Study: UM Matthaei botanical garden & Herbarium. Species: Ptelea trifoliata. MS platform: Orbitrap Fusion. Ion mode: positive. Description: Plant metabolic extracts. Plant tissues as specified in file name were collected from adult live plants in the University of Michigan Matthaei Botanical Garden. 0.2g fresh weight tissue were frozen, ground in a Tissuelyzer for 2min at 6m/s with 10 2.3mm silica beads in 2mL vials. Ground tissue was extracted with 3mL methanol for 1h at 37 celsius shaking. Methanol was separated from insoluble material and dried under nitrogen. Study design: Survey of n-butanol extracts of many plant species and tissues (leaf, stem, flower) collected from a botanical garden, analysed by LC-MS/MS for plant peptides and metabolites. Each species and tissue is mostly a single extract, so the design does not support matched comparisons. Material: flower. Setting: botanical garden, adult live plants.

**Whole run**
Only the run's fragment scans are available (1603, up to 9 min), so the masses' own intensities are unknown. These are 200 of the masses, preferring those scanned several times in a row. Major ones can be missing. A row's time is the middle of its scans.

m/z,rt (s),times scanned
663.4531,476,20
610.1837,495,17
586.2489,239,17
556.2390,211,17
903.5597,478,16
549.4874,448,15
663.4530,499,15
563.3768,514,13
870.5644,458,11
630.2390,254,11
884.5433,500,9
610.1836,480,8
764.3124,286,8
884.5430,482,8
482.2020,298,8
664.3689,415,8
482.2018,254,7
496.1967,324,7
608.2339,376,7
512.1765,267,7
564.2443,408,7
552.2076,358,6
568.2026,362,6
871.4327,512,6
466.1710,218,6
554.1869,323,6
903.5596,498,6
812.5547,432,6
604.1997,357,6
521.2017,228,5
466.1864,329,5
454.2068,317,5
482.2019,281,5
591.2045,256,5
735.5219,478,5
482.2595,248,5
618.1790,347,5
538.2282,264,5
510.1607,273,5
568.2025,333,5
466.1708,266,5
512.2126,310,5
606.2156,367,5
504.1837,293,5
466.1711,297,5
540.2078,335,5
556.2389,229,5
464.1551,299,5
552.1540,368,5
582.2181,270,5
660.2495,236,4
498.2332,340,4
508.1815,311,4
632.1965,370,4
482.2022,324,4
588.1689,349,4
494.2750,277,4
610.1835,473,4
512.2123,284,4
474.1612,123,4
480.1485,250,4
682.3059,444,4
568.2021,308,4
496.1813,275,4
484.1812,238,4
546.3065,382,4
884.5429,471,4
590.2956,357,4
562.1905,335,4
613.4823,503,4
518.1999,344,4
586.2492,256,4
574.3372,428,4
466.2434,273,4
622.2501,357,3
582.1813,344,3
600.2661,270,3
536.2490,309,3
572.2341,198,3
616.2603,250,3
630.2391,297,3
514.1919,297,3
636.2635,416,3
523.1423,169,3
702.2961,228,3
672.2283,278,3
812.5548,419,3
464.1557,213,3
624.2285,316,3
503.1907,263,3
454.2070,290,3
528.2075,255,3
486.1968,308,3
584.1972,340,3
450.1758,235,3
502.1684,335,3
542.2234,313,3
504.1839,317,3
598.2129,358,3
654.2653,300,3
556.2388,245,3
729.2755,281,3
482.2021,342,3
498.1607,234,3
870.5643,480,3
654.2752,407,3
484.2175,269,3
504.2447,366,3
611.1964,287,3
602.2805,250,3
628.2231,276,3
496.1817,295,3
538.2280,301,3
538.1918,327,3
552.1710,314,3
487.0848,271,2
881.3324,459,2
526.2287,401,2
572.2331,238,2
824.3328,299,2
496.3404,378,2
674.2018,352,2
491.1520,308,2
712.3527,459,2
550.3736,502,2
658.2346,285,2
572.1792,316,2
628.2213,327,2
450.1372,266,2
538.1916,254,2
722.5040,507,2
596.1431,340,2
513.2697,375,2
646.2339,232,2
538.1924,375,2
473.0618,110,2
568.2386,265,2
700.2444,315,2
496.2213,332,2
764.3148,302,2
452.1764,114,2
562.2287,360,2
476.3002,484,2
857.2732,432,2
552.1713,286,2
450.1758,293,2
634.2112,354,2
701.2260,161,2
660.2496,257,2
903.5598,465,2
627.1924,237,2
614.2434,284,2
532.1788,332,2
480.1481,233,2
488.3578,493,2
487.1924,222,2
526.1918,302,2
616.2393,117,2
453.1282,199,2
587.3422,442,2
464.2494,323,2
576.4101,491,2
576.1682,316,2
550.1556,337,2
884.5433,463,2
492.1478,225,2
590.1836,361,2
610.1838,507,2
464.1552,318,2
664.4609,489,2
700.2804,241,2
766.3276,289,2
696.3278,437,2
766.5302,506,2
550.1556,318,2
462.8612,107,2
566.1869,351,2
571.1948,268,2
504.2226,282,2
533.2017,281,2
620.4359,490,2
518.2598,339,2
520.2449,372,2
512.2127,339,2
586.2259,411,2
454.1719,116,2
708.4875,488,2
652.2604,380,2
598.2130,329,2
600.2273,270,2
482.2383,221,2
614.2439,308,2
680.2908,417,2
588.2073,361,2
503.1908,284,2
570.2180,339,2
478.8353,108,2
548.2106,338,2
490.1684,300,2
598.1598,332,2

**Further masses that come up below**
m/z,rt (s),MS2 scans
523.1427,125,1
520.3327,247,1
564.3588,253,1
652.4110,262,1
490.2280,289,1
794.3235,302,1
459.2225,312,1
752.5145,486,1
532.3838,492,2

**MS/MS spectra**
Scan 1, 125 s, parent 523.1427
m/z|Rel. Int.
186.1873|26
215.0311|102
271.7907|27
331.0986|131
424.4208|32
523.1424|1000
Tentatively COc1cc2ccc(=O)oc2cc1OC1OC(COC2OC(C)C(O)C(O)C2O)C(O)C(O)C1O or a related isomer (C22H28O13, [M+Na]+).
Annotated peaks:
  215.0311: C10H8NaO4+
  331.0986: C12H20NaO9+
  523.1424: C22H28NaO13+ (precursor)

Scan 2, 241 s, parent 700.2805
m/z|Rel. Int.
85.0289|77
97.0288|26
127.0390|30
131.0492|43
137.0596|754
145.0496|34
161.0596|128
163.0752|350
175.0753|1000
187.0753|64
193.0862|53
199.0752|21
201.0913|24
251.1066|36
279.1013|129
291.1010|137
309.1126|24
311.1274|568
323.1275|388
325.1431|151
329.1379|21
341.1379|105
Level 3: C32H42O16 | [M+NH4]+ | Pinoresinol diglucoside or isomer | O(c1ccc(C2OCC3C(c4ccc(OC5OC(CO)C(O)C(O)C5O)c(OC)c4)OCC23)cc1OC)C1OC(CO)C(O)C(O)C1O.
Annotated peaks:
  85.0289: C4H5O2+
  137.0596: C8H9O2+
  175.0753: C11H11O2+
  187.0753: C12H11O2+
  291.1010: C19H15O3+
  311.1274: C19H19O4+
  323.1275: C20H19O4+
  341.1379: C20H21O5+

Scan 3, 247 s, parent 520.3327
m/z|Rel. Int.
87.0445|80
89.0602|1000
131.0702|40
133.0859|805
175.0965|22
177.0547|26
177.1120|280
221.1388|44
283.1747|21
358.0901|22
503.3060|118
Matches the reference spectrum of undecaethylene glycol. Formula C22H46O12, ion [M+NH4]+, structure C(COCCOCCOCCO)OCCOCCOCCOCCOCCOCCOCCO.
Annotated peaks:
  87.0445: C4H7O2+
  89.0602: C4H9O2+ (*CCOCCO)
  131.0702: C6H11O3+
  133.0859: C6H13O3+ (*CCOCCOCCO)
  175.0965: C8H15O4+
  177.1120: C8H17O4+ (*CCOCCOCCOCCO)
  221.1388: C10H21O5+ (*CCOCCOCCOCCOCCO)
  503.3060: C22H47O12+

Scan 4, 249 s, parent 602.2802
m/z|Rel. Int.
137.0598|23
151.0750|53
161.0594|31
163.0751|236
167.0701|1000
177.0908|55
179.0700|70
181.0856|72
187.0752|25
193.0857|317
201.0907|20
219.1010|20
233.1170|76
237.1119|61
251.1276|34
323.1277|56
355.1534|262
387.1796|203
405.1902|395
Tentatively COc1cc(CC(CO)C(COC2OC(CO)C(O)C(O)C2O)Cc2cc(OC)c(O)c(OC)c2)cc(OC)c1O or a related isomer (C28H40O13, [M+NH4]+).
Annotated peaks:
  151.0750: C9H11O2+
  163.0751: C10H11O2+
  167.0701: C9H11O3+
  177.0908: C11H13O2+
  179.0700: C10H11O3+
  181.0856: C10H13O3+
  193.0857: C11H13O3+
  233.1170: C14H17O3+
  237.1119: C13H17O4+
  323.1277: C20H19O4+
  405.1902: C22H29O7+
Chance of each structure for C28H40O13 [M+NH4]+:
  COc1cc(CC(CO)C(COC2OC(CO)C(O)C(O)C2O)Cc2cc(OC)c(O)c(OC)c2)cc(OC)c1O (0.23)
  COCC(Cc1cc(OC)c(O)c(OC)c1)C(COC1OC(CO)C(O)C(O)C1O)Cc1cc(O)c(O)c(OC)c1 (0.04)
  COc1cc(CC(CO)C(CO)Cc2cc(OC)c(OC3OC(CO)C(O)C(O)C3O)c(OC)c2)cc(OC)c1O (0.03)
  something else (0.70)

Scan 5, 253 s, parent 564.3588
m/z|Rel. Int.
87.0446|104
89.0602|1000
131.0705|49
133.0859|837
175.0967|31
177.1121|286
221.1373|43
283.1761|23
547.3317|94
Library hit: dodecaethylene glycol; C24H50O13; [M+NH4]+; OCCOCCOCCOCCOCCOCCOCCOCCOCCOCCOCCOCCO.
Annotated peaks:
  87.0446: C4H7O2+
  89.0602: C4H9O2+ (*CCOCCO)
  131.0705: C6H11O3+
  133.0859: C6H13O3+ (*CCOCCOCCO)
  175.0967: C8H15O4+
  177.1121: C8H17O4+ (*CCOCCOCCOCCO)
  221.1373: C10H21O5+ (*CCOCCOCCOCCOCCO)
  547.3317: C24H51O13+

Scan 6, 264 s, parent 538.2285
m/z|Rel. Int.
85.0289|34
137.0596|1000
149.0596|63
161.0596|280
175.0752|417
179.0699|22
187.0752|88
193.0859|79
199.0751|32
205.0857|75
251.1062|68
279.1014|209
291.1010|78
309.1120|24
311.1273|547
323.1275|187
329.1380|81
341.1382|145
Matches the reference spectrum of Dehydrodiconiferyl alcohol 4-O-beta-D-glucopyranoside. Formula C26H32O11, ion [M+NH4]+, structure COc1cc(C2Oc3c(OC)cc(C=CCO)cc3C2CO)ccc1OC1OC(CO)C(O)C(O)C1O. Stereochemistry is not determined.
Annotated peaks:
  85.0289: C4H5O2+
  137.0596: C8H9O2+
  149.0596: C9H9O2+
  161.0596: C10H9O2+
  175.0752: C11H11O2+
  187.0752: C12H11O2+
  193.0859: C11H13O3+
  199.0751: C13H11O2+
  205.0857: C12H13O3+
  251.1062: C17H15O2+
  279.1014: C18H15O3+
  291.1010: C19H15O3+
  311.1273: C19H19O4+
  329.1380: C19H21O5+
  341.1382: C20H21O5+

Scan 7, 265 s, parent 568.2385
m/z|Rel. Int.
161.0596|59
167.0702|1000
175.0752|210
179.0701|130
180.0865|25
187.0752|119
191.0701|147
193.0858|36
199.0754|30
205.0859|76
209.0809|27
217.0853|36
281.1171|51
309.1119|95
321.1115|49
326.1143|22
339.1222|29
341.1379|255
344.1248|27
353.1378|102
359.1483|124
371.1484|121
Tentatively Scorzonoside, COc1cc(C2Oc3c(OC)cc(C=CCO)cc3C2CO)cc(OC)c1OC1OC(CO)C(O)C(O)C1O or a related isomer (C27H34O12, [M+NH4]+).
Annotated peaks:
  161.0596: C10H9O2+
  167.0702: C9H11O3+
  175.0752: C11H11O2+
  179.0701: C10H11O3+
  187.0752: C12H11O2+
  191.0701: C11H11O3+
  205.0859: C12H13O3+
  281.1171: C18H17O3+
  309.1119: C19H17O4+
  341.1379: C20H21O5+
  359.1483: C20H23O6+
  371.1484: C21H23O6+
Chance of each structure for C27H34O12 [M+NH4]+:
  Scorzonoside, COc1cc(C2Oc3c(OC)cc(C=CCO)cc3C2CO)cc(OC)c1OC1OC(CO)C(O)C(O)C1O (0.13)
  COc1cc(C2Oc3c(OC)cc(C=CCO)cc3C2COC2OC(CO)C(O)C(O)C2O)cc(OC)c1O (0.04)
  something else (0.83)

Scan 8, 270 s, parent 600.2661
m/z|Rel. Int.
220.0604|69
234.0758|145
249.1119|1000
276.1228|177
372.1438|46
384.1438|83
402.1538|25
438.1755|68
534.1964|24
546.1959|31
[M+NH4]+ of C28H38O13: Lyoniresinol 9'-glucoside, COc1cc(C2c3c(cc(OC)c(O)c3OC)CC(CO)C2COC2OC(CO)C(O)C(O)C2O)cc(OC)c1O, or an isomer much like it.
Annotated peaks:
  220.0604: C11H10NO4+
  234.0758: C12H12NO4+
  249.1119: C14H17O4+
  276.1228: C15H18NO4+
  438.1755: C21H28NO9+
Chance of each structure for C28H38O13 [M+NH4]+:
  Lyoniresinol 9'-glucoside, COc1cc(C2c3c(cc(OC)c(O)c3OC)CC(CO)C2COC2OC(CO)C(O)C(O)C2O)cc(OC)c1O (0.23)
  Lyoniresinol 9-glucoside, COc1cc(C2c3c(cc(OC)c(O)c3OC)CC(COC3OC(CO)C(O)C(O)C3O)C2CO)cc(OC)c1O (0.04)
  something else (0.73)

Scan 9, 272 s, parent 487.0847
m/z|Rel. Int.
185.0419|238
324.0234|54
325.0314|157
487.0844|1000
Tentatively Hyperoside, O=c1c(OC2OC(CO)C(O)C(O)C2O)c(-c2ccc(O)c(O)c2)oc2cc(O)cc(O)c12 or a related isomer (C21H20O12, [M+Na]+).
Annotated peaks:
  185.0419: C6H10NaO5+
  324.0234: C15H9NaO7+•
  325.0314: C15H10NaO7+
  487.0844: C21H20NaO12+ (precursor)

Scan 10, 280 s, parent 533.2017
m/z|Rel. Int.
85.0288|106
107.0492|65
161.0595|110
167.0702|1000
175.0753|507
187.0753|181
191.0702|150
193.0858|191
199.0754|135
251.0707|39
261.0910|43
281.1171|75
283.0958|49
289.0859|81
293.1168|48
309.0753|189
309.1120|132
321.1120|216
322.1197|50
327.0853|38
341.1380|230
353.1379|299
Tentatively COc1cc(C2Oc3c(OC)cc(C=CCO)cc3C2COC2OC(CO)C(O)C(O)C2O)cc(OC)c1O or a related isomer (C27H34O12, [M+H-H2O]+). Likely class: 2-arylbenzofuran flavonoids.
Annotated peaks:
  85.0288: C4H5O2+
  107.0492: C7H7O+
  161.0595: C10H9O2+
  167.0702: C9H11O3+
  175.0753: C11H11O2+
  187.0753: C12H11O2+
  191.0702: C11H11O3+
  193.0858: C11H13O3+
  199.0754: C13H11O2+
  261.0910: C18H13O2+
  281.1171: C18H17O3+
  283.0958: C17H15O4+
  289.0859: C19H13O3+
  293.1168: C19H17O3+
  309.0753: C18H13O5+
  309.1120: C19H17O4+
  321.1120: C20H17O4+
  341.1380: C20H21O5+
  353.1379: C21H21O5+

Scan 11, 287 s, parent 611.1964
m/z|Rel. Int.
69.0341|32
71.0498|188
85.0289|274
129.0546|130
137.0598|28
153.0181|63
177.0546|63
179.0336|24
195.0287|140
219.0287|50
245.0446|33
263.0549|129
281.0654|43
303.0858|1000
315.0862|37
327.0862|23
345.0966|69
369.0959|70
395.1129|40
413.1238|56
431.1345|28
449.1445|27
Level 2: Hesperidin | C28H34O15 | [M+H]+ | COc1ccc(C2CC(=O)c3c(O)cc(OC4OC(COC5OC(C)C(O)C(O)C5O)C(O)C(O)C4O)cc3O2)cc1O The spectrum does not separate it from Neohesperidin (COc1ccc(C2CC(=O)c3c(O)cc(OC4OC(CO)C(O)C(O)C4OC4OC(C)C(O)C(O)C4O)cc3O2)cc1O).
Annotated peaks:
  69.0341: C4H5O+
  71.0498: C4H7O+
  85.0289: C4H5O2+
  129.0546: C6H9O3+
  153.0181: C7H5O4+
  177.0546: C10H9O3+
  179.0336: C9H7O4+
  195.0287: C9H7O5+
  219.0287: C11H7O5+
  245.0446: C13H9O5+
  263.0549: C13H11O6+
  281.0654: C13H13O7+
  303.0858: C16H15O6+
  315.0862: C17H15O6+
  327.0862: C18H15O6+
  345.0966: C18H17O7+
  369.0959: C20H17O7+
  413.1238: C22H21O8+
  449.1445: C22H25O10+

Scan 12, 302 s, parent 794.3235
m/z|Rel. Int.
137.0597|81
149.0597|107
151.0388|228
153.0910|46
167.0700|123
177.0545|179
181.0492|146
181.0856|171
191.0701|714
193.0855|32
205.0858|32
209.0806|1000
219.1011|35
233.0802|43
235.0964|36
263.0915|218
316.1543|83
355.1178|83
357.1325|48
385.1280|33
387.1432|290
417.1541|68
Tentatively COc1cc(C(O)C(CO)Oc2c(OC)cc(C3OC(c4cc(OC)c(O)c(OC)c4)C4COCC34)cc2OC)ccc1OC1OC(CO)C(O)C(O)C1O or a related isomer (C38H48O17, [M+NH4]+).
Annotated peaks:
  137.0597: C8H9O2+
  149.0597: C9H9O2+
  151.0388: C8H7O3+
  153.0910: C9H13O2+
  167.0700: C9H11O3+
  177.0545: C10H9O3+
  181.0492: C9H9O4+
  181.0856: C10H13O3+
  191.0701: C11H11O3+
  209.0806: C11H13O4+
  233.0802: C13H13O4+
  263.0915: C14H15O5+
  316.1543: C18H22NO4+
  355.1178: C20H19O6+
  357.1325: C20H21O6+
  387.1432: C21H23O7+
  417.1541: C22H25O8+

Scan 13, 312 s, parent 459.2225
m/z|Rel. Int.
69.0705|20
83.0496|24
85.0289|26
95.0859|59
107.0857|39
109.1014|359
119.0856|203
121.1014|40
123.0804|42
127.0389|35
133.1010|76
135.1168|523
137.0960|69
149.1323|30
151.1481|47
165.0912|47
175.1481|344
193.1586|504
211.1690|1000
Tentatively CC1=CC(=O)CC(C)(C)C1CCC(C)OC1OC(COC(=O)CC(=O)O)C(O)C(O)C1O or a related isomer (C22H34O10, [M+H]+). Likely class: Fatty Acyls.
Annotated peaks:
  95.0859: C7H11+
  109.1014: C8H13+
  119.0856: C9H11+
  123.0804: C8H11O+
  133.1010: C10H13+
  135.1168: C10H15+
  137.0960: C9H13O+
  151.1481: C11H19+
  165.0912: C10H13O2+
  175.1481: C13H19+
  193.1586: C13H21O+
  211.1690: C13H23O2+

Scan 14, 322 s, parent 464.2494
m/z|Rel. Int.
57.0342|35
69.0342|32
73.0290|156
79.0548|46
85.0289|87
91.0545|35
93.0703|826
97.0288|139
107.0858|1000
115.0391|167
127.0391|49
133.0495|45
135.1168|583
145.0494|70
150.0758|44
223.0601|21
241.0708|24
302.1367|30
Level 3: C21H34O10 | [M+NH4]+ | CC1(C)C2CC=C(COC3OC(COC4OCC(O)(CO)C4O)C(O)C(O)C3O)C1C2 or isomer Could also be [(1S,5R)-6,6-Dimethylbicyclo[3.1.1]hept-2-en-2-yl]methyl 6-O-alpha-L-arabinopyranosyl-beta-D-glucopyranoside (CC1(C)C2CC=C(COC3OC(COC4OCC(O)C(O)C4O)C(O)C(O)C3O)C1C2).
Annotated peaks:
  73.0290: C3H5O2+
  79.0548: C6H7+
  85.0289: C4H5O2+
  91.0545: C7H7+
  93.0703: C7H9+
  97.0288: C5H5O2+
  107.0858: C8H11+
  115.0391: C5H7O3+
  127.0391: C6H7O3+
  133.0495: C5H9O4+
  135.1168: C10H15+
  145.0494: C6H9O4+
  150.0758: C5H12NO4+
  241.0708: C11H13O6+

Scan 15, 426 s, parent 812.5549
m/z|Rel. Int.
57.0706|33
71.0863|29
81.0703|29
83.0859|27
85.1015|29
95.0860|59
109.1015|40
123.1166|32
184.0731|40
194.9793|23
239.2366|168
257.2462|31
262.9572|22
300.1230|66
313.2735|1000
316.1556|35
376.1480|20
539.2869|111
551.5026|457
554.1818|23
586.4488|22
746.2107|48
SQDG 16:0_16:0, C41H78O12S, [M+NH4]+; sulfoquinovosyldiacylglycerol by its class-specific fragments. Branching and the place of the chain on the backbone are not determined.
Annotated peaks:
  95.0860: C7H11+
  109.1015: C8H13+
  239.2366: C16H31O+
  300.1230: C17H18NO4+
  313.2735: C19H37O3+
  539.2869: C25H47O10S+
  551.5026: C35H67O4+

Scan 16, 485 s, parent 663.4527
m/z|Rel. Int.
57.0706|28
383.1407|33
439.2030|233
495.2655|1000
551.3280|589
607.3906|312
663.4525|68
Putatively Tris(2,4-di-tert-butylphenyl)phosphate (C42H63O4P, [M+H]+): CC(C)(C)c1ccc(OP(=O)(Oc2ccc(C(C)(C)C)cc2C(C)(C)C)Oc2ccc(C(C)(C)C)cc2C(C)(C)C)c(C(C)(C)C)c1.
Annotated peaks:
  383.1407: C22H24O4P+
  439.2030: C26H32O4P+
  495.2655: C30H40O4P+
  551.3280: C34H48O4P+
  607.3906: C38H56O4P+
  663.4525: C42H64O4P+ (precursor)

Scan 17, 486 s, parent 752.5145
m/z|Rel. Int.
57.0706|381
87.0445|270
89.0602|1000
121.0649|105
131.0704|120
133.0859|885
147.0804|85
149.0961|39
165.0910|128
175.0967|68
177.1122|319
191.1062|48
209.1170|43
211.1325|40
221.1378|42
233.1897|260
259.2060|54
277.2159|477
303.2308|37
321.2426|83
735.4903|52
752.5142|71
Likely CC(C)(C)CC(C)(C)c1ccc(OCCOCCOCCOCCOCCOCCOCCOCCOCCOCCOCCOCCO)cc1 (C38H70O13, [M+NH4]+).
Annotated peaks:
  57.0706: C4H9+ (*C(C)(C)C)
  87.0445: C4H7O2+
  89.0602: C4H9O2+ (*CCOCCO)
  121.0649: C8H9O+
  131.0704: C6H11O3+
  133.0859: C6H13O3+ (*CCOCCOCCO)
  147.0804: C10H11O+
  165.0910: C10H13O2+
  175.0967: C8H15O4+
  177.1122: C8H17O4+ (*CCOCCOCCOCCO)
  191.1062: C12H15O2+
  209.1170: C12H17O3+
  221.1378: C10H21O5+ (*CCOCCOCCOCCOCCO)
  233.1897: C16H25O+ (*CCOc1ccc(C(C)(C)CC(C)(C)C)cc1)
  259.2060: C18H27O+
  277.2159: C18H29O2+ (*CCOCCOc1ccc(C(C)(C)CC(C)(C)C)cc1)
  321.2426: C20H33O3+ (*CCOCCOCCOc1ccc(C(C)(C)CC(C)(C)C)cc1)
  735.4903: C38H71O13+
  752.5142: C38H74NO13+ (precursor)
Chance of each structure for C38H70O13 [M+NH4]+:
  CC(C)(C)CC(C)(C)c1ccc(OCCOCCOCCOCCOCCOCCOCCOCCOCCOCCOCCOCCO)cc1 (0.74)
  CCCCCCCCc1ccc(OCCOCCOCCOCCOCCOCCOCCOCCOCCOCCOCCOCCO)cc1 (0.04)
  something else (0.22)

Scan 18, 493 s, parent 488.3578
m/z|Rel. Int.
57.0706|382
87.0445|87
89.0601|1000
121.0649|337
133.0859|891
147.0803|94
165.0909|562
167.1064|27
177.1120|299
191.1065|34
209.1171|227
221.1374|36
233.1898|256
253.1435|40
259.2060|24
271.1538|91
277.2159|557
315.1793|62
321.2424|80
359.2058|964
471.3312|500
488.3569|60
Likely CC(C)(C)CC(C)(C)c1ccc(OCCOCCOCCOCCOCCOCCO)cc1 (C26H46O7, [M+NH4]+).
Annotated peaks:
  57.0706: C4H9+ (*C(C)(C)C)
  87.0445: C4H7O2+
  121.0649: C8H9O+
  147.0803: C10H11O+
  165.0909: C10H13O2+
  209.1171: C12H17O3+
  233.1898: C16H25O+ (*CCOc1ccc(C(C)(C)CC(C)(C)C)cc1)
  271.1538: C14H23O5+
  315.1793: C16H27O6+
  359.2058: C18H31O7+ (*c1ccc(OCCOCCOCCOCCOCCOCCO)cc1)
  471.3312: C26H47O7+
  488.3569: C26H50NO7+ (precursor)
Chance of each structure for C26H46O7 [M+NH4]+:
  CC(C)(C)CC(C)(C)c1ccc(OCCOCCOCCOCCOCCOCCO)cc1 (0.78)
  something else (0.22)

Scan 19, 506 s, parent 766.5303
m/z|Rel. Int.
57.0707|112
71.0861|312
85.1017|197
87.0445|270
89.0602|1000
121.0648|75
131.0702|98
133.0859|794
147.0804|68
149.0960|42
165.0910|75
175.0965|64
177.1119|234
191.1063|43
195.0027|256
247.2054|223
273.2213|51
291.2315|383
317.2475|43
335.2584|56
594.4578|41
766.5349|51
Tentatively CCCCCCCCCc1ccc(OCCOCCOCCOCCOCCOCCOCCOCCOCCOCCOCCOCCO)cc1 or a related isomer (C39H72O13, [M+NH4]+).
Annotated peaks:
  57.0707: C4H9+
  71.0861: C5H11+
  85.1017: C6H13+
  87.0445: C4H7O2+
  89.0602: C4H9O2+
  121.0648: C8H9O+
  131.0702: C6H11O3+
  133.0859: C6H13O3+
  147.0804: C10H11O+
  149.0960: C10H13O+
  165.0910: C10H13O2+
  175.0965: C8H15O4+
  177.1119: C8H17O4+
  191.1063: C12H15O2+
  247.2054: C17H27O+
  273.2213: C19H29O+
  291.2315: C19H31O2+
  317.2475: C21H33O2+
  335.2584: C21H35O3+
  594.4578: C31H64NO9+
  766.5349: C39H76NO13+ (precursor)
Chance of each structure for C39H72O13 [M+NH4]+:
  CCCCCCCCCc1ccc(OCCOCCOCCOCCOCCOCCOCCOCCOCCOCCOCCOCCO)cc1 (0.33)
  CCCCCCC(C)(C)c1ccc(OCCOCCOCCOCCOCCOCCOCCOCCOCCOCCOCCOCCO)cc1 (0.04)
  something else (0.63)

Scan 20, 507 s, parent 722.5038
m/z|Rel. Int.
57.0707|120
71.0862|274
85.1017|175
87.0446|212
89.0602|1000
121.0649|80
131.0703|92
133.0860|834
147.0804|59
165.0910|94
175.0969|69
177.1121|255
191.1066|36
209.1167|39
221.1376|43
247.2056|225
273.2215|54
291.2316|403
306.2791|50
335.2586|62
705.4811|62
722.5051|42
Tentatively CCCCCCCCCc1ccc(OCCOCCOCCOCCOCCOCCOCCOCCOCCOCCOCCO)cc1 or a related isomer (C37H68O12, [M+NH4]+).
Annotated peaks:
  57.0707: C4H9+
  71.0862: C5H11+
  85.1017: C6H13+
  87.0446: C4H7O2+
  89.0602: C4H9O2+
  121.0649: C8H9O+
  131.0703: C6H11O3+
  133.0860: C6H13O3+
  147.0804: C10H11O+
  165.0910: C10H13O2+
  175.0969: C8H15O4+
  177.1121: C8H17O4+
  221.1376: C10H21O5+
  247.2056: C17H27O+
  273.2215: C19H29O+
  291.2316: C19H31O2+
  306.2791: C20H36NO+
  335.2586: C21H35O3+
  705.4811: C37H69O12+
  722.5051: C37H72NO12+ (precursor)
Chance of each structure for C37H68O12 [M+NH4]+:
  CCCCCCCCCc1ccc(OCCOCCOCCOCCOCCOCCOCCOCCOCCOCCOCCO)cc1 (0.37)
  CCCCCCC(C)(C)c1ccc(OCCOCCOCCOCCOCCOCCOCCOCCOCCOCCOCCO)cc1 (0.11)
  CCC(C)CCC(CC)c1ccc(OCCOCCOCCOCCOCCOCCOCCOCCOCCOCCOCCO)cc1 (0.06)
  something else (0.46)

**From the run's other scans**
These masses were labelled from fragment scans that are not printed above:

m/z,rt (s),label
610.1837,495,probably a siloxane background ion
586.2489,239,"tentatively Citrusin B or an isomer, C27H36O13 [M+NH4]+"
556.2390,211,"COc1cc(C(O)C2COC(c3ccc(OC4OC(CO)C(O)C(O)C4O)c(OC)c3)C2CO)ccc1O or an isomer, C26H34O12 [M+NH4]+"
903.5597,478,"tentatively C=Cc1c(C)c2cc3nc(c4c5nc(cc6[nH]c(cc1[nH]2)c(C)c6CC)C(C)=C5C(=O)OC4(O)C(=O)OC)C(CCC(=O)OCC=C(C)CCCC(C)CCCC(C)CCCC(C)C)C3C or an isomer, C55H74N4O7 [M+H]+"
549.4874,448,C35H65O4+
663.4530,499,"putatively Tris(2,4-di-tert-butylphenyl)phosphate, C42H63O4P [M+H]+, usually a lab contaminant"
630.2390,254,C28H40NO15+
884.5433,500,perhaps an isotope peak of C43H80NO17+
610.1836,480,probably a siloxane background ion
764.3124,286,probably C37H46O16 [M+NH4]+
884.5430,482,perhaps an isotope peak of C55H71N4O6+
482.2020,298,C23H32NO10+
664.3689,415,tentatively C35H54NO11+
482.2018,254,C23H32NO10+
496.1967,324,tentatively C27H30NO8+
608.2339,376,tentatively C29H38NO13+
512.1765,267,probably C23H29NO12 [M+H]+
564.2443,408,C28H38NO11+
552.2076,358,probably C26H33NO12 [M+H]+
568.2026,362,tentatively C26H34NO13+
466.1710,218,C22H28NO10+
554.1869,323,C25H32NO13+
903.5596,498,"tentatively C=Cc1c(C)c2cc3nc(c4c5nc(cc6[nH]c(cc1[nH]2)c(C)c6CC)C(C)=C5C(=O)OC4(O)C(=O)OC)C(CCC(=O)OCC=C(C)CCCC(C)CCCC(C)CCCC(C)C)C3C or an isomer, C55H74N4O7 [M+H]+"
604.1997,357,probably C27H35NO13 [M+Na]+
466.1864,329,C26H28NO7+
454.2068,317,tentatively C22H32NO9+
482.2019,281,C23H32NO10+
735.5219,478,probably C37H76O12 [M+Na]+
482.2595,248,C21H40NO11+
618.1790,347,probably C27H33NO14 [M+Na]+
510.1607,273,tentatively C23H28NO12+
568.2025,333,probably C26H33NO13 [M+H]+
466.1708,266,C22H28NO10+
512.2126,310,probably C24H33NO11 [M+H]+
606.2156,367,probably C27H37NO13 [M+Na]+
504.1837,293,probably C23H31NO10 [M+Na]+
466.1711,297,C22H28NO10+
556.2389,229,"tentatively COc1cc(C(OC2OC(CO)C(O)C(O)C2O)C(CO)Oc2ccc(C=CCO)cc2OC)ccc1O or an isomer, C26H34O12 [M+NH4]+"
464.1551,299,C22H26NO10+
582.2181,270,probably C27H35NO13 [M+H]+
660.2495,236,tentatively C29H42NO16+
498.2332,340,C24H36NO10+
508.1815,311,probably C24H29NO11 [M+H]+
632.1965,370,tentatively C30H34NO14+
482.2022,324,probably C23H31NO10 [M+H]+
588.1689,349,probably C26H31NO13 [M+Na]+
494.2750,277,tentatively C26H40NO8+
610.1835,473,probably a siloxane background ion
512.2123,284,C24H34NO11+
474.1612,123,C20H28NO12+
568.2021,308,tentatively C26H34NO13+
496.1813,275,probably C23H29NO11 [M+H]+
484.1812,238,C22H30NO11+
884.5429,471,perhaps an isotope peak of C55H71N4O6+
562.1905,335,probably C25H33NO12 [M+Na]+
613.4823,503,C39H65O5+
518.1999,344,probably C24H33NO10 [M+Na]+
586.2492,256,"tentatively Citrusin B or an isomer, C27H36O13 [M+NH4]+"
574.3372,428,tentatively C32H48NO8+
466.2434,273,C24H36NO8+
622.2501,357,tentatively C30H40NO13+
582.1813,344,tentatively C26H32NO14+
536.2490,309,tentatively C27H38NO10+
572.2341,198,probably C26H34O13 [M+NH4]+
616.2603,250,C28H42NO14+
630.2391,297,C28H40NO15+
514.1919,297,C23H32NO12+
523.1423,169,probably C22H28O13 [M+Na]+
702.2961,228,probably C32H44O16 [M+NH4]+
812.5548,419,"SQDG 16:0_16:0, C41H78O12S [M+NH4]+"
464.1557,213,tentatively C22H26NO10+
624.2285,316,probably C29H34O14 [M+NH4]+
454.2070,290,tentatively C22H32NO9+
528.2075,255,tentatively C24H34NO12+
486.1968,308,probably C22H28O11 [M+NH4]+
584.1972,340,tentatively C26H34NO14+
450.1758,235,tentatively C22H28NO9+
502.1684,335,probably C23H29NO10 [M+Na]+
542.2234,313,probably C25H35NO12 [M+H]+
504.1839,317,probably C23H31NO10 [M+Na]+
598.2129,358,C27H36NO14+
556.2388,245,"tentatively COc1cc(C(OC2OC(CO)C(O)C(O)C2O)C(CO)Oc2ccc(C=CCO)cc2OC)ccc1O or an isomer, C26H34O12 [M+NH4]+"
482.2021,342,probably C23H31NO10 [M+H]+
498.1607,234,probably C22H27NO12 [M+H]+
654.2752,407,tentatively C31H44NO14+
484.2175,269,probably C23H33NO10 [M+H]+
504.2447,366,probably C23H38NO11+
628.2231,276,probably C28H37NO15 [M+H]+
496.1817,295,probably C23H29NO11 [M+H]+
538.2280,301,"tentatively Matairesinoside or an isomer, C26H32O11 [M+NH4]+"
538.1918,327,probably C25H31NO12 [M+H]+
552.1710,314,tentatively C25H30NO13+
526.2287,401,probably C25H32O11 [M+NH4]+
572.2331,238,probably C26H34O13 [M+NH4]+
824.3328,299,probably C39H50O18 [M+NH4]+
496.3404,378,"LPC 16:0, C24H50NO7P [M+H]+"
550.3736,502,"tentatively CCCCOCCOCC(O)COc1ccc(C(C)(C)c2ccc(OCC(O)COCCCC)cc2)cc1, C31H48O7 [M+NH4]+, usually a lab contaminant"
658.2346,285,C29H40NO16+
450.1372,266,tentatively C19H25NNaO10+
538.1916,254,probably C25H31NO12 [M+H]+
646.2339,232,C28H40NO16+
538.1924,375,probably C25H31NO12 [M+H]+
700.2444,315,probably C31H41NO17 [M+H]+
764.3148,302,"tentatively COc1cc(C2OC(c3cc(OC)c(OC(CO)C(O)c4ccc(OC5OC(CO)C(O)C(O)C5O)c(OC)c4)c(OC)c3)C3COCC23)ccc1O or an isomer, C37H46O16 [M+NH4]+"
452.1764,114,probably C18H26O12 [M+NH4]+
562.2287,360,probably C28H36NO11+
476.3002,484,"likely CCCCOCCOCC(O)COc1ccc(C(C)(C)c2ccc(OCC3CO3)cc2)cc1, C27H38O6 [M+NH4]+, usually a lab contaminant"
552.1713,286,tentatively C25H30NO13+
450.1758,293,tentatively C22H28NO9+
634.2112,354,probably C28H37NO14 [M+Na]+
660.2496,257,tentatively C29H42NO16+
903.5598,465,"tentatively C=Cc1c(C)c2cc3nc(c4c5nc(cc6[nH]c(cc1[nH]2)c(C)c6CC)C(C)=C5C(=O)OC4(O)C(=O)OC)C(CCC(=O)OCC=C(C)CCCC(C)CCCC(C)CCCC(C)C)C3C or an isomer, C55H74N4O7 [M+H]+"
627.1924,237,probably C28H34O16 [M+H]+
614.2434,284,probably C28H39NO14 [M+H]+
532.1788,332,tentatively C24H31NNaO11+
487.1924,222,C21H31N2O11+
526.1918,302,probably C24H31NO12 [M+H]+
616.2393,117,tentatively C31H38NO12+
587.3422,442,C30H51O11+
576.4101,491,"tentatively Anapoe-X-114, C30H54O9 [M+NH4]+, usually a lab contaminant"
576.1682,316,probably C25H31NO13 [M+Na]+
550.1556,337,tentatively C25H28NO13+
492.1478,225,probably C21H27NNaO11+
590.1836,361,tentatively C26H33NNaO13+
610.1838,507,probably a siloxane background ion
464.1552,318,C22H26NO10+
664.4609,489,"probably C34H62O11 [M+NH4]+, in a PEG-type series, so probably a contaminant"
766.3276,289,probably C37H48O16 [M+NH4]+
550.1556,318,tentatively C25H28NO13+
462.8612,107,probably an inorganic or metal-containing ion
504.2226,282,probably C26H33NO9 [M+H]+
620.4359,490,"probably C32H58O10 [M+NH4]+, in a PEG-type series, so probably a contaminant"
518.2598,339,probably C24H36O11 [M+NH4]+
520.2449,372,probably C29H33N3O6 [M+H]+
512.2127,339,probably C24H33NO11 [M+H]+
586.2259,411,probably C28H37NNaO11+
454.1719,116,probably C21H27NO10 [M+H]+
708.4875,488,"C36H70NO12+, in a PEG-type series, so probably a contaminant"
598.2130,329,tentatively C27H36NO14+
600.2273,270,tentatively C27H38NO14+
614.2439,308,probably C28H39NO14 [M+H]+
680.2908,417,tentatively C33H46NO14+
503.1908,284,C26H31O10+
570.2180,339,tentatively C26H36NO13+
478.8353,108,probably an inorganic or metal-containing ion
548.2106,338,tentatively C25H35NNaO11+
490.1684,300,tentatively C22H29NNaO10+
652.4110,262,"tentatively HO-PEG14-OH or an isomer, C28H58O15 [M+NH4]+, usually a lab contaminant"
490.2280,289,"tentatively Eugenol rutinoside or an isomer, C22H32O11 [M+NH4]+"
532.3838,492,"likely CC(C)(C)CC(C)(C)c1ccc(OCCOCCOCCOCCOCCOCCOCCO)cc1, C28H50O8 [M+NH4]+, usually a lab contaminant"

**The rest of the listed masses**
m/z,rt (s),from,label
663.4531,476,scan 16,"putatively Tris(2,4-di-tert-butylphenyl)phosphate, C42H63O4P [M+H]+, usually a lab contaminant"
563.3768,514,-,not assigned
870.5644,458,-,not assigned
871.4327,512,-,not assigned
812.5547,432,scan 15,"SQDG 16:0_16:0, C41H78O12S [M+NH4]+"
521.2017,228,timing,probably [M+H-H2O]+ of the molecule that gives 556.2389 (C26H34O12)
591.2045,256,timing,probably [M+Na]+ of the molecule that gives 586.2492 (tentatively Citrusin B or an isomer)
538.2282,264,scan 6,"putatively Dehydrodiconiferyl alcohol 4-O-beta-D-glucopyranoside or an isomer, C26H32O11 [M+NH4]+"
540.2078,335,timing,probably [M+H]+ of the molecule that gives 562.1905 (C25H33NO12)
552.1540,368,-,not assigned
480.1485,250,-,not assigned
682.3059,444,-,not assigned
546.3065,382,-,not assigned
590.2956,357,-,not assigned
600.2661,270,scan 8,"Lyoniresinol 9'-glucoside or an isomer, C28H38O13 [M+NH4]+"
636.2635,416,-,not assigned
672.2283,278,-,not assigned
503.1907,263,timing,probably [M+H-H2O]+ of the molecule that gives 538.2282 (C26H32O11)
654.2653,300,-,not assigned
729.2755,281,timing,probably [M+H-H2O]+ of the molecule that gives 764.3124 (C37H46O16)
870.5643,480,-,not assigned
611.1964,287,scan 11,"putatively Hesperidin or an isomer, C28H34O15 [M+H]+"
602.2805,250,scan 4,"tentatively COc1cc(CC(CO)C(COC2OC(CO)C(O)C(O)C2O)Cc2cc(OC)c(O)c(OC)c2)cc(OC)c1O or an isomer, C28H40O13 [M+NH4]+"
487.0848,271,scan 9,"tentatively Hyperoside or an isomer, C21H20O12 [M+Na]+"
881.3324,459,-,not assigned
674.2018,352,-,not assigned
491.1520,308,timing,probably [M+Na]+ of the molecule that gives 486.1968 (C22H28O11)
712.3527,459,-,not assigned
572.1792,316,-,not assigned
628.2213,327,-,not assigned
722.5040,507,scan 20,"tentatively CCCCCCCCCc1ccc(OCCOCCOCCOCCOCCOCCOCCOCCOCCOCCOCCO)cc1 or an isomer, C37H68O12 [M+NH4]+, usually a lab contaminant"
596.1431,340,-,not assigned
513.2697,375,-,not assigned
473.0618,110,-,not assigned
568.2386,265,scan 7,"tentatively Scorzonoside or an isomer, C27H34O12 [M+NH4]+"
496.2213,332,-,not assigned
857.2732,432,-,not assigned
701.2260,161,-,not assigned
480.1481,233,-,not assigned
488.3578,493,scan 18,"likely CC(C)(C)CC(C)(C)c1ccc(OCCOCCOCCOCCOCCOCCO)cc1, C26H46O7 [M+NH4]+, usually a lab contaminant"
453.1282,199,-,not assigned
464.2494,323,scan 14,"tentatively CC1(C)C2CC=C(COC3OC(COC4OCC(O)(CO)C4O)C(O)C(O)C3O)C1C2 or an isomer, C21H34O10 [M+NH4]+"
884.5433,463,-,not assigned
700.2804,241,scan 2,"tentatively Pinoresinol diglucoside or an isomer, C32H42O16 [M+NH4]+"
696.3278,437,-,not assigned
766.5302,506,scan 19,"tentatively CCCCCCCCCc1ccc(OCCOCCOCCOCCOCCOCCOCCOCCOCCOCCOCCOCCO)cc1 or an isomer, C39H72O13 [M+NH4]+, usually a lab contaminant"
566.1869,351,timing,probably [M+H]+ of the molecule that gives 588.1689 (C26H31NO13)
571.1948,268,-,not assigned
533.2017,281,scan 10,"tentatively COc1cc(C2Oc3c(OC)cc(C=CCO)cc3C2COC2OC(CO)C(O)C(O)C2O)cc(OC)c1O or an isomer, C27H34O12 [M+H-H2O]+"
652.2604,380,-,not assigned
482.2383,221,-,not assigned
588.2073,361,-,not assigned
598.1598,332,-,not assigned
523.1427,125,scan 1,"tentatively COc1cc2ccc(=O)oc2cc1OC1OC(COC2OC(C)C(O)C(O)C2O)C(O)C(O)C1O or an isomer, C22H28O13 [M+Na]+"
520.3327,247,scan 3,"putatively undecaethylene glycol, C22H46O12 [M+NH4]+, usually a lab contaminant"
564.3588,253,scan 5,"putatively dodecaethylene glycol, C24H50O13 [M+NH4]+, usually a lab contaminant"
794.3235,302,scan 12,"tentatively COc1cc(C(O)C(CO)Oc2c(OC)cc(C3OC(c4cc(OC)c(O)c(OC)c4)C4COCC34)cc2OC)ccc1OC1OC(CO)C(O)C(O)C1O or an isomer, C38H48O17 [M+NH4]+"
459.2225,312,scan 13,"tentatively CC1=CC(=O)CC(C)(C)C1CCC(C)OC1OC(COC(=O)CC(=O)O)C(O)C(O)C1O or an isomer, C22H34O10 [M+H]+"
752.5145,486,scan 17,"likely CC(C)(C)CC(C)(C)c1ccc(OCCOCCOCCOCCOCCOCCOCCOCCOCCOCCOCCOCCO)cc1, C38H70O13 [M+NH4]+, usually a lab contaminant"

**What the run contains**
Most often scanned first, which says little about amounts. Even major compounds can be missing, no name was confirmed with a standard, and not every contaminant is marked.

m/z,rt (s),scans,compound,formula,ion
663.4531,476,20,"putatively Tris(2,4-di-tert-butylphenyl)phosphate, usually a lab contaminant",C42H63O4P,[M+H]+
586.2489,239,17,tentatively Citrusin B or an isomer,C27H36O13,[M+NH4]+
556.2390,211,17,COc1cc(C(O)C2COC(c3ccc(OC4OC(CO)C(O)C(O)C4O)c(OC)c3)C2CO)ccc1O or an isomer,C26H34O12,[M+NH4]+
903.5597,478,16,tentatively C=Cc1c(C)c2cc3nc(c4c5nc(cc6[nH]c(cc1[nH]2)c(C)c6CC)C(C)=C5C(=O)OC4(O)C(=O)OC)C(CCC(=O)OCC=C(C)CCCC(C)CCCC(C)CCCC(C)C)C3C or an isomer,C55H74N4O7,[M+H]+
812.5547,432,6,SQDG 16:0_16:0,C41H78O12S,[M+NH4]+
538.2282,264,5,putatively Dehydrodiconiferyl alcohol 4-O-beta-D-glucopyranoside or an isomer,C26H32O11,[M+NH4]+
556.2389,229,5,tentatively COc1cc(C(OC2OC(CO)C(O)C(O)C2O)C(CO)Oc2ccc(C=CCO)cc2OC)ccc1O or an isomer,C26H34O12,[M+NH4]+
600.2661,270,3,Lyoniresinol 9'-glucoside or an isomer,C28H38O13,[M+NH4]+
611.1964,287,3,putatively Hesperidin or an isomer,C28H34O15,[M+H]+
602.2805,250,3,tentatively COc1cc(CC(CO)C(COC2OC(CO)C(O)C(O)C2O)Cc2cc(OC)c(O)c(OC)c2)cc(OC)c1O or an isomer,C28H40O13,[M+NH4]+
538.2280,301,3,tentatively Matairesinoside or an isomer,C26H32O11,[M+NH4]+
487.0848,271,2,tentatively Hyperoside or an isomer,C21H20O12,[M+Na]+
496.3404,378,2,LPC 16:0,C24H50NO7P,[M+H]+
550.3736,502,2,"tentatively CCCCOCCOCC(O)COc1ccc(C(C)(C)c2ccc(OCC(O)COCCCC)cc2)cc1, usually a lab contaminant",C31H48O7,[M+NH4]+
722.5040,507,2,"tentatively CCCCCCCCCc1ccc(OCCOCCOCCOCCOCCOCCOCCOCCOCCOCCOCCO)cc1 or an isomer, usually a lab contaminant",C37H68O12,[M+NH4]+
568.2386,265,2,tentatively Scorzonoside or an isomer,C27H34O12,[M+NH4]+
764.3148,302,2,tentatively COc1cc(C2OC(c3cc(OC)c(OC(CO)C(O)c4ccc(OC5OC(CO)C(O)C(O)C5O)c(OC)c4)c(OC)c3)C3COCC23)ccc1O or an isomer,C37H46O16,[M+NH4]+
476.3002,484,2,"likely CCCCOCCOCC(O)COc1ccc(C(C)(C)c2ccc(OCC3CO3)cc2)cc1, usually a lab contaminant",C27H38O6,[M+NH4]+
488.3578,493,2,"likely CC(C)(C)CC(C)(C)c1ccc(OCCOCCOCCOCCOCCOCCO)cc1, usually a lab contaminant",C26H46O7,[M+NH4]+
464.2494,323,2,tentatively CC1(C)C2CC=C(COC3OC(COC4OCC(O)(CO)C4O)C(O)C(O)C3O)C1C2 or an isomer,C21H34O10,[M+NH4]+
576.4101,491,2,"tentatively Anapoe-X-114, usually a lab contaminant",C30H54O9,[M+NH4]+
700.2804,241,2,tentatively Pinoresinol diglucoside or an isomer,C32H42O16,[M+NH4]+
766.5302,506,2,"tentatively CCCCCCCCCc1ccc(OCCOCCOCCOCCOCCOCCOCCOCCOCCOCCOCCOCCO)cc1 or an isomer, usually a lab contaminant",C39H72O13,[M+NH4]+
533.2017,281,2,tentatively COc1cc(C2Oc3c(OC)cc(C=CCO)cc3C2COC2OC(CO)C(O)C(O)C2O)cc(OC)c1O or an isomer,C27H34O12,[M+H-H2O]+
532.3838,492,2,"likely CC(C)(C)CC(C)(C)c1ccc(OCCOCCOCCOCCOCCOCCOCCO)cc1, usually a lab contaminant",C28H50O8,[M+NH4]+
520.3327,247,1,"putatively undecaethylene glycol, usually a lab contaminant",C22H46O12,[M+NH4]+
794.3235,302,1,tentatively COc1cc(C(O)C(CO)Oc2c(OC)cc(C3OC(c4cc(OC)c(O)c(OC)c4)C4COCC34)cc2OC)ccc1OC1OC(CO)C(O)C(O)C1O or an isomer,C38H48O17,[M+NH4]+
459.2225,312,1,tentatively CC1=CC(=O)CC(C)(C)C1CCC(C)OC1OC(COC(=O)CC(=O)O)C(O)C(O)C1O or an isomer,C22H34O10,[M+H]+
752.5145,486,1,"likely CC(C)(C)CC(C)(C)c1ccc(OCCOCCOCCOCCOCCOCCOCCOCCOCCOCCOCCOCCO)cc1, usually a lab contaminant",C38H70O13,[M+NH4]+
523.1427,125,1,tentatively COc1cc2ccc(=O)oc2cc1OC1OC(COC2OC(C)C(O)C(O)C2O)C(O)C(O)C1O or an isomer,C22H28O13,[M+Na]+
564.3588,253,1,"putatively dodecaethylene glycol, usually a lab contaminant",C24H50O13,[M+NH4]+
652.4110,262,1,"tentatively HO-PEG14-OH or an isomer, usually a lab contaminant",C28H58O15,[M+NH4]+
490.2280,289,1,tentatively Eugenol rutinoside or an isomer,C22H32O11,[M+NH4]+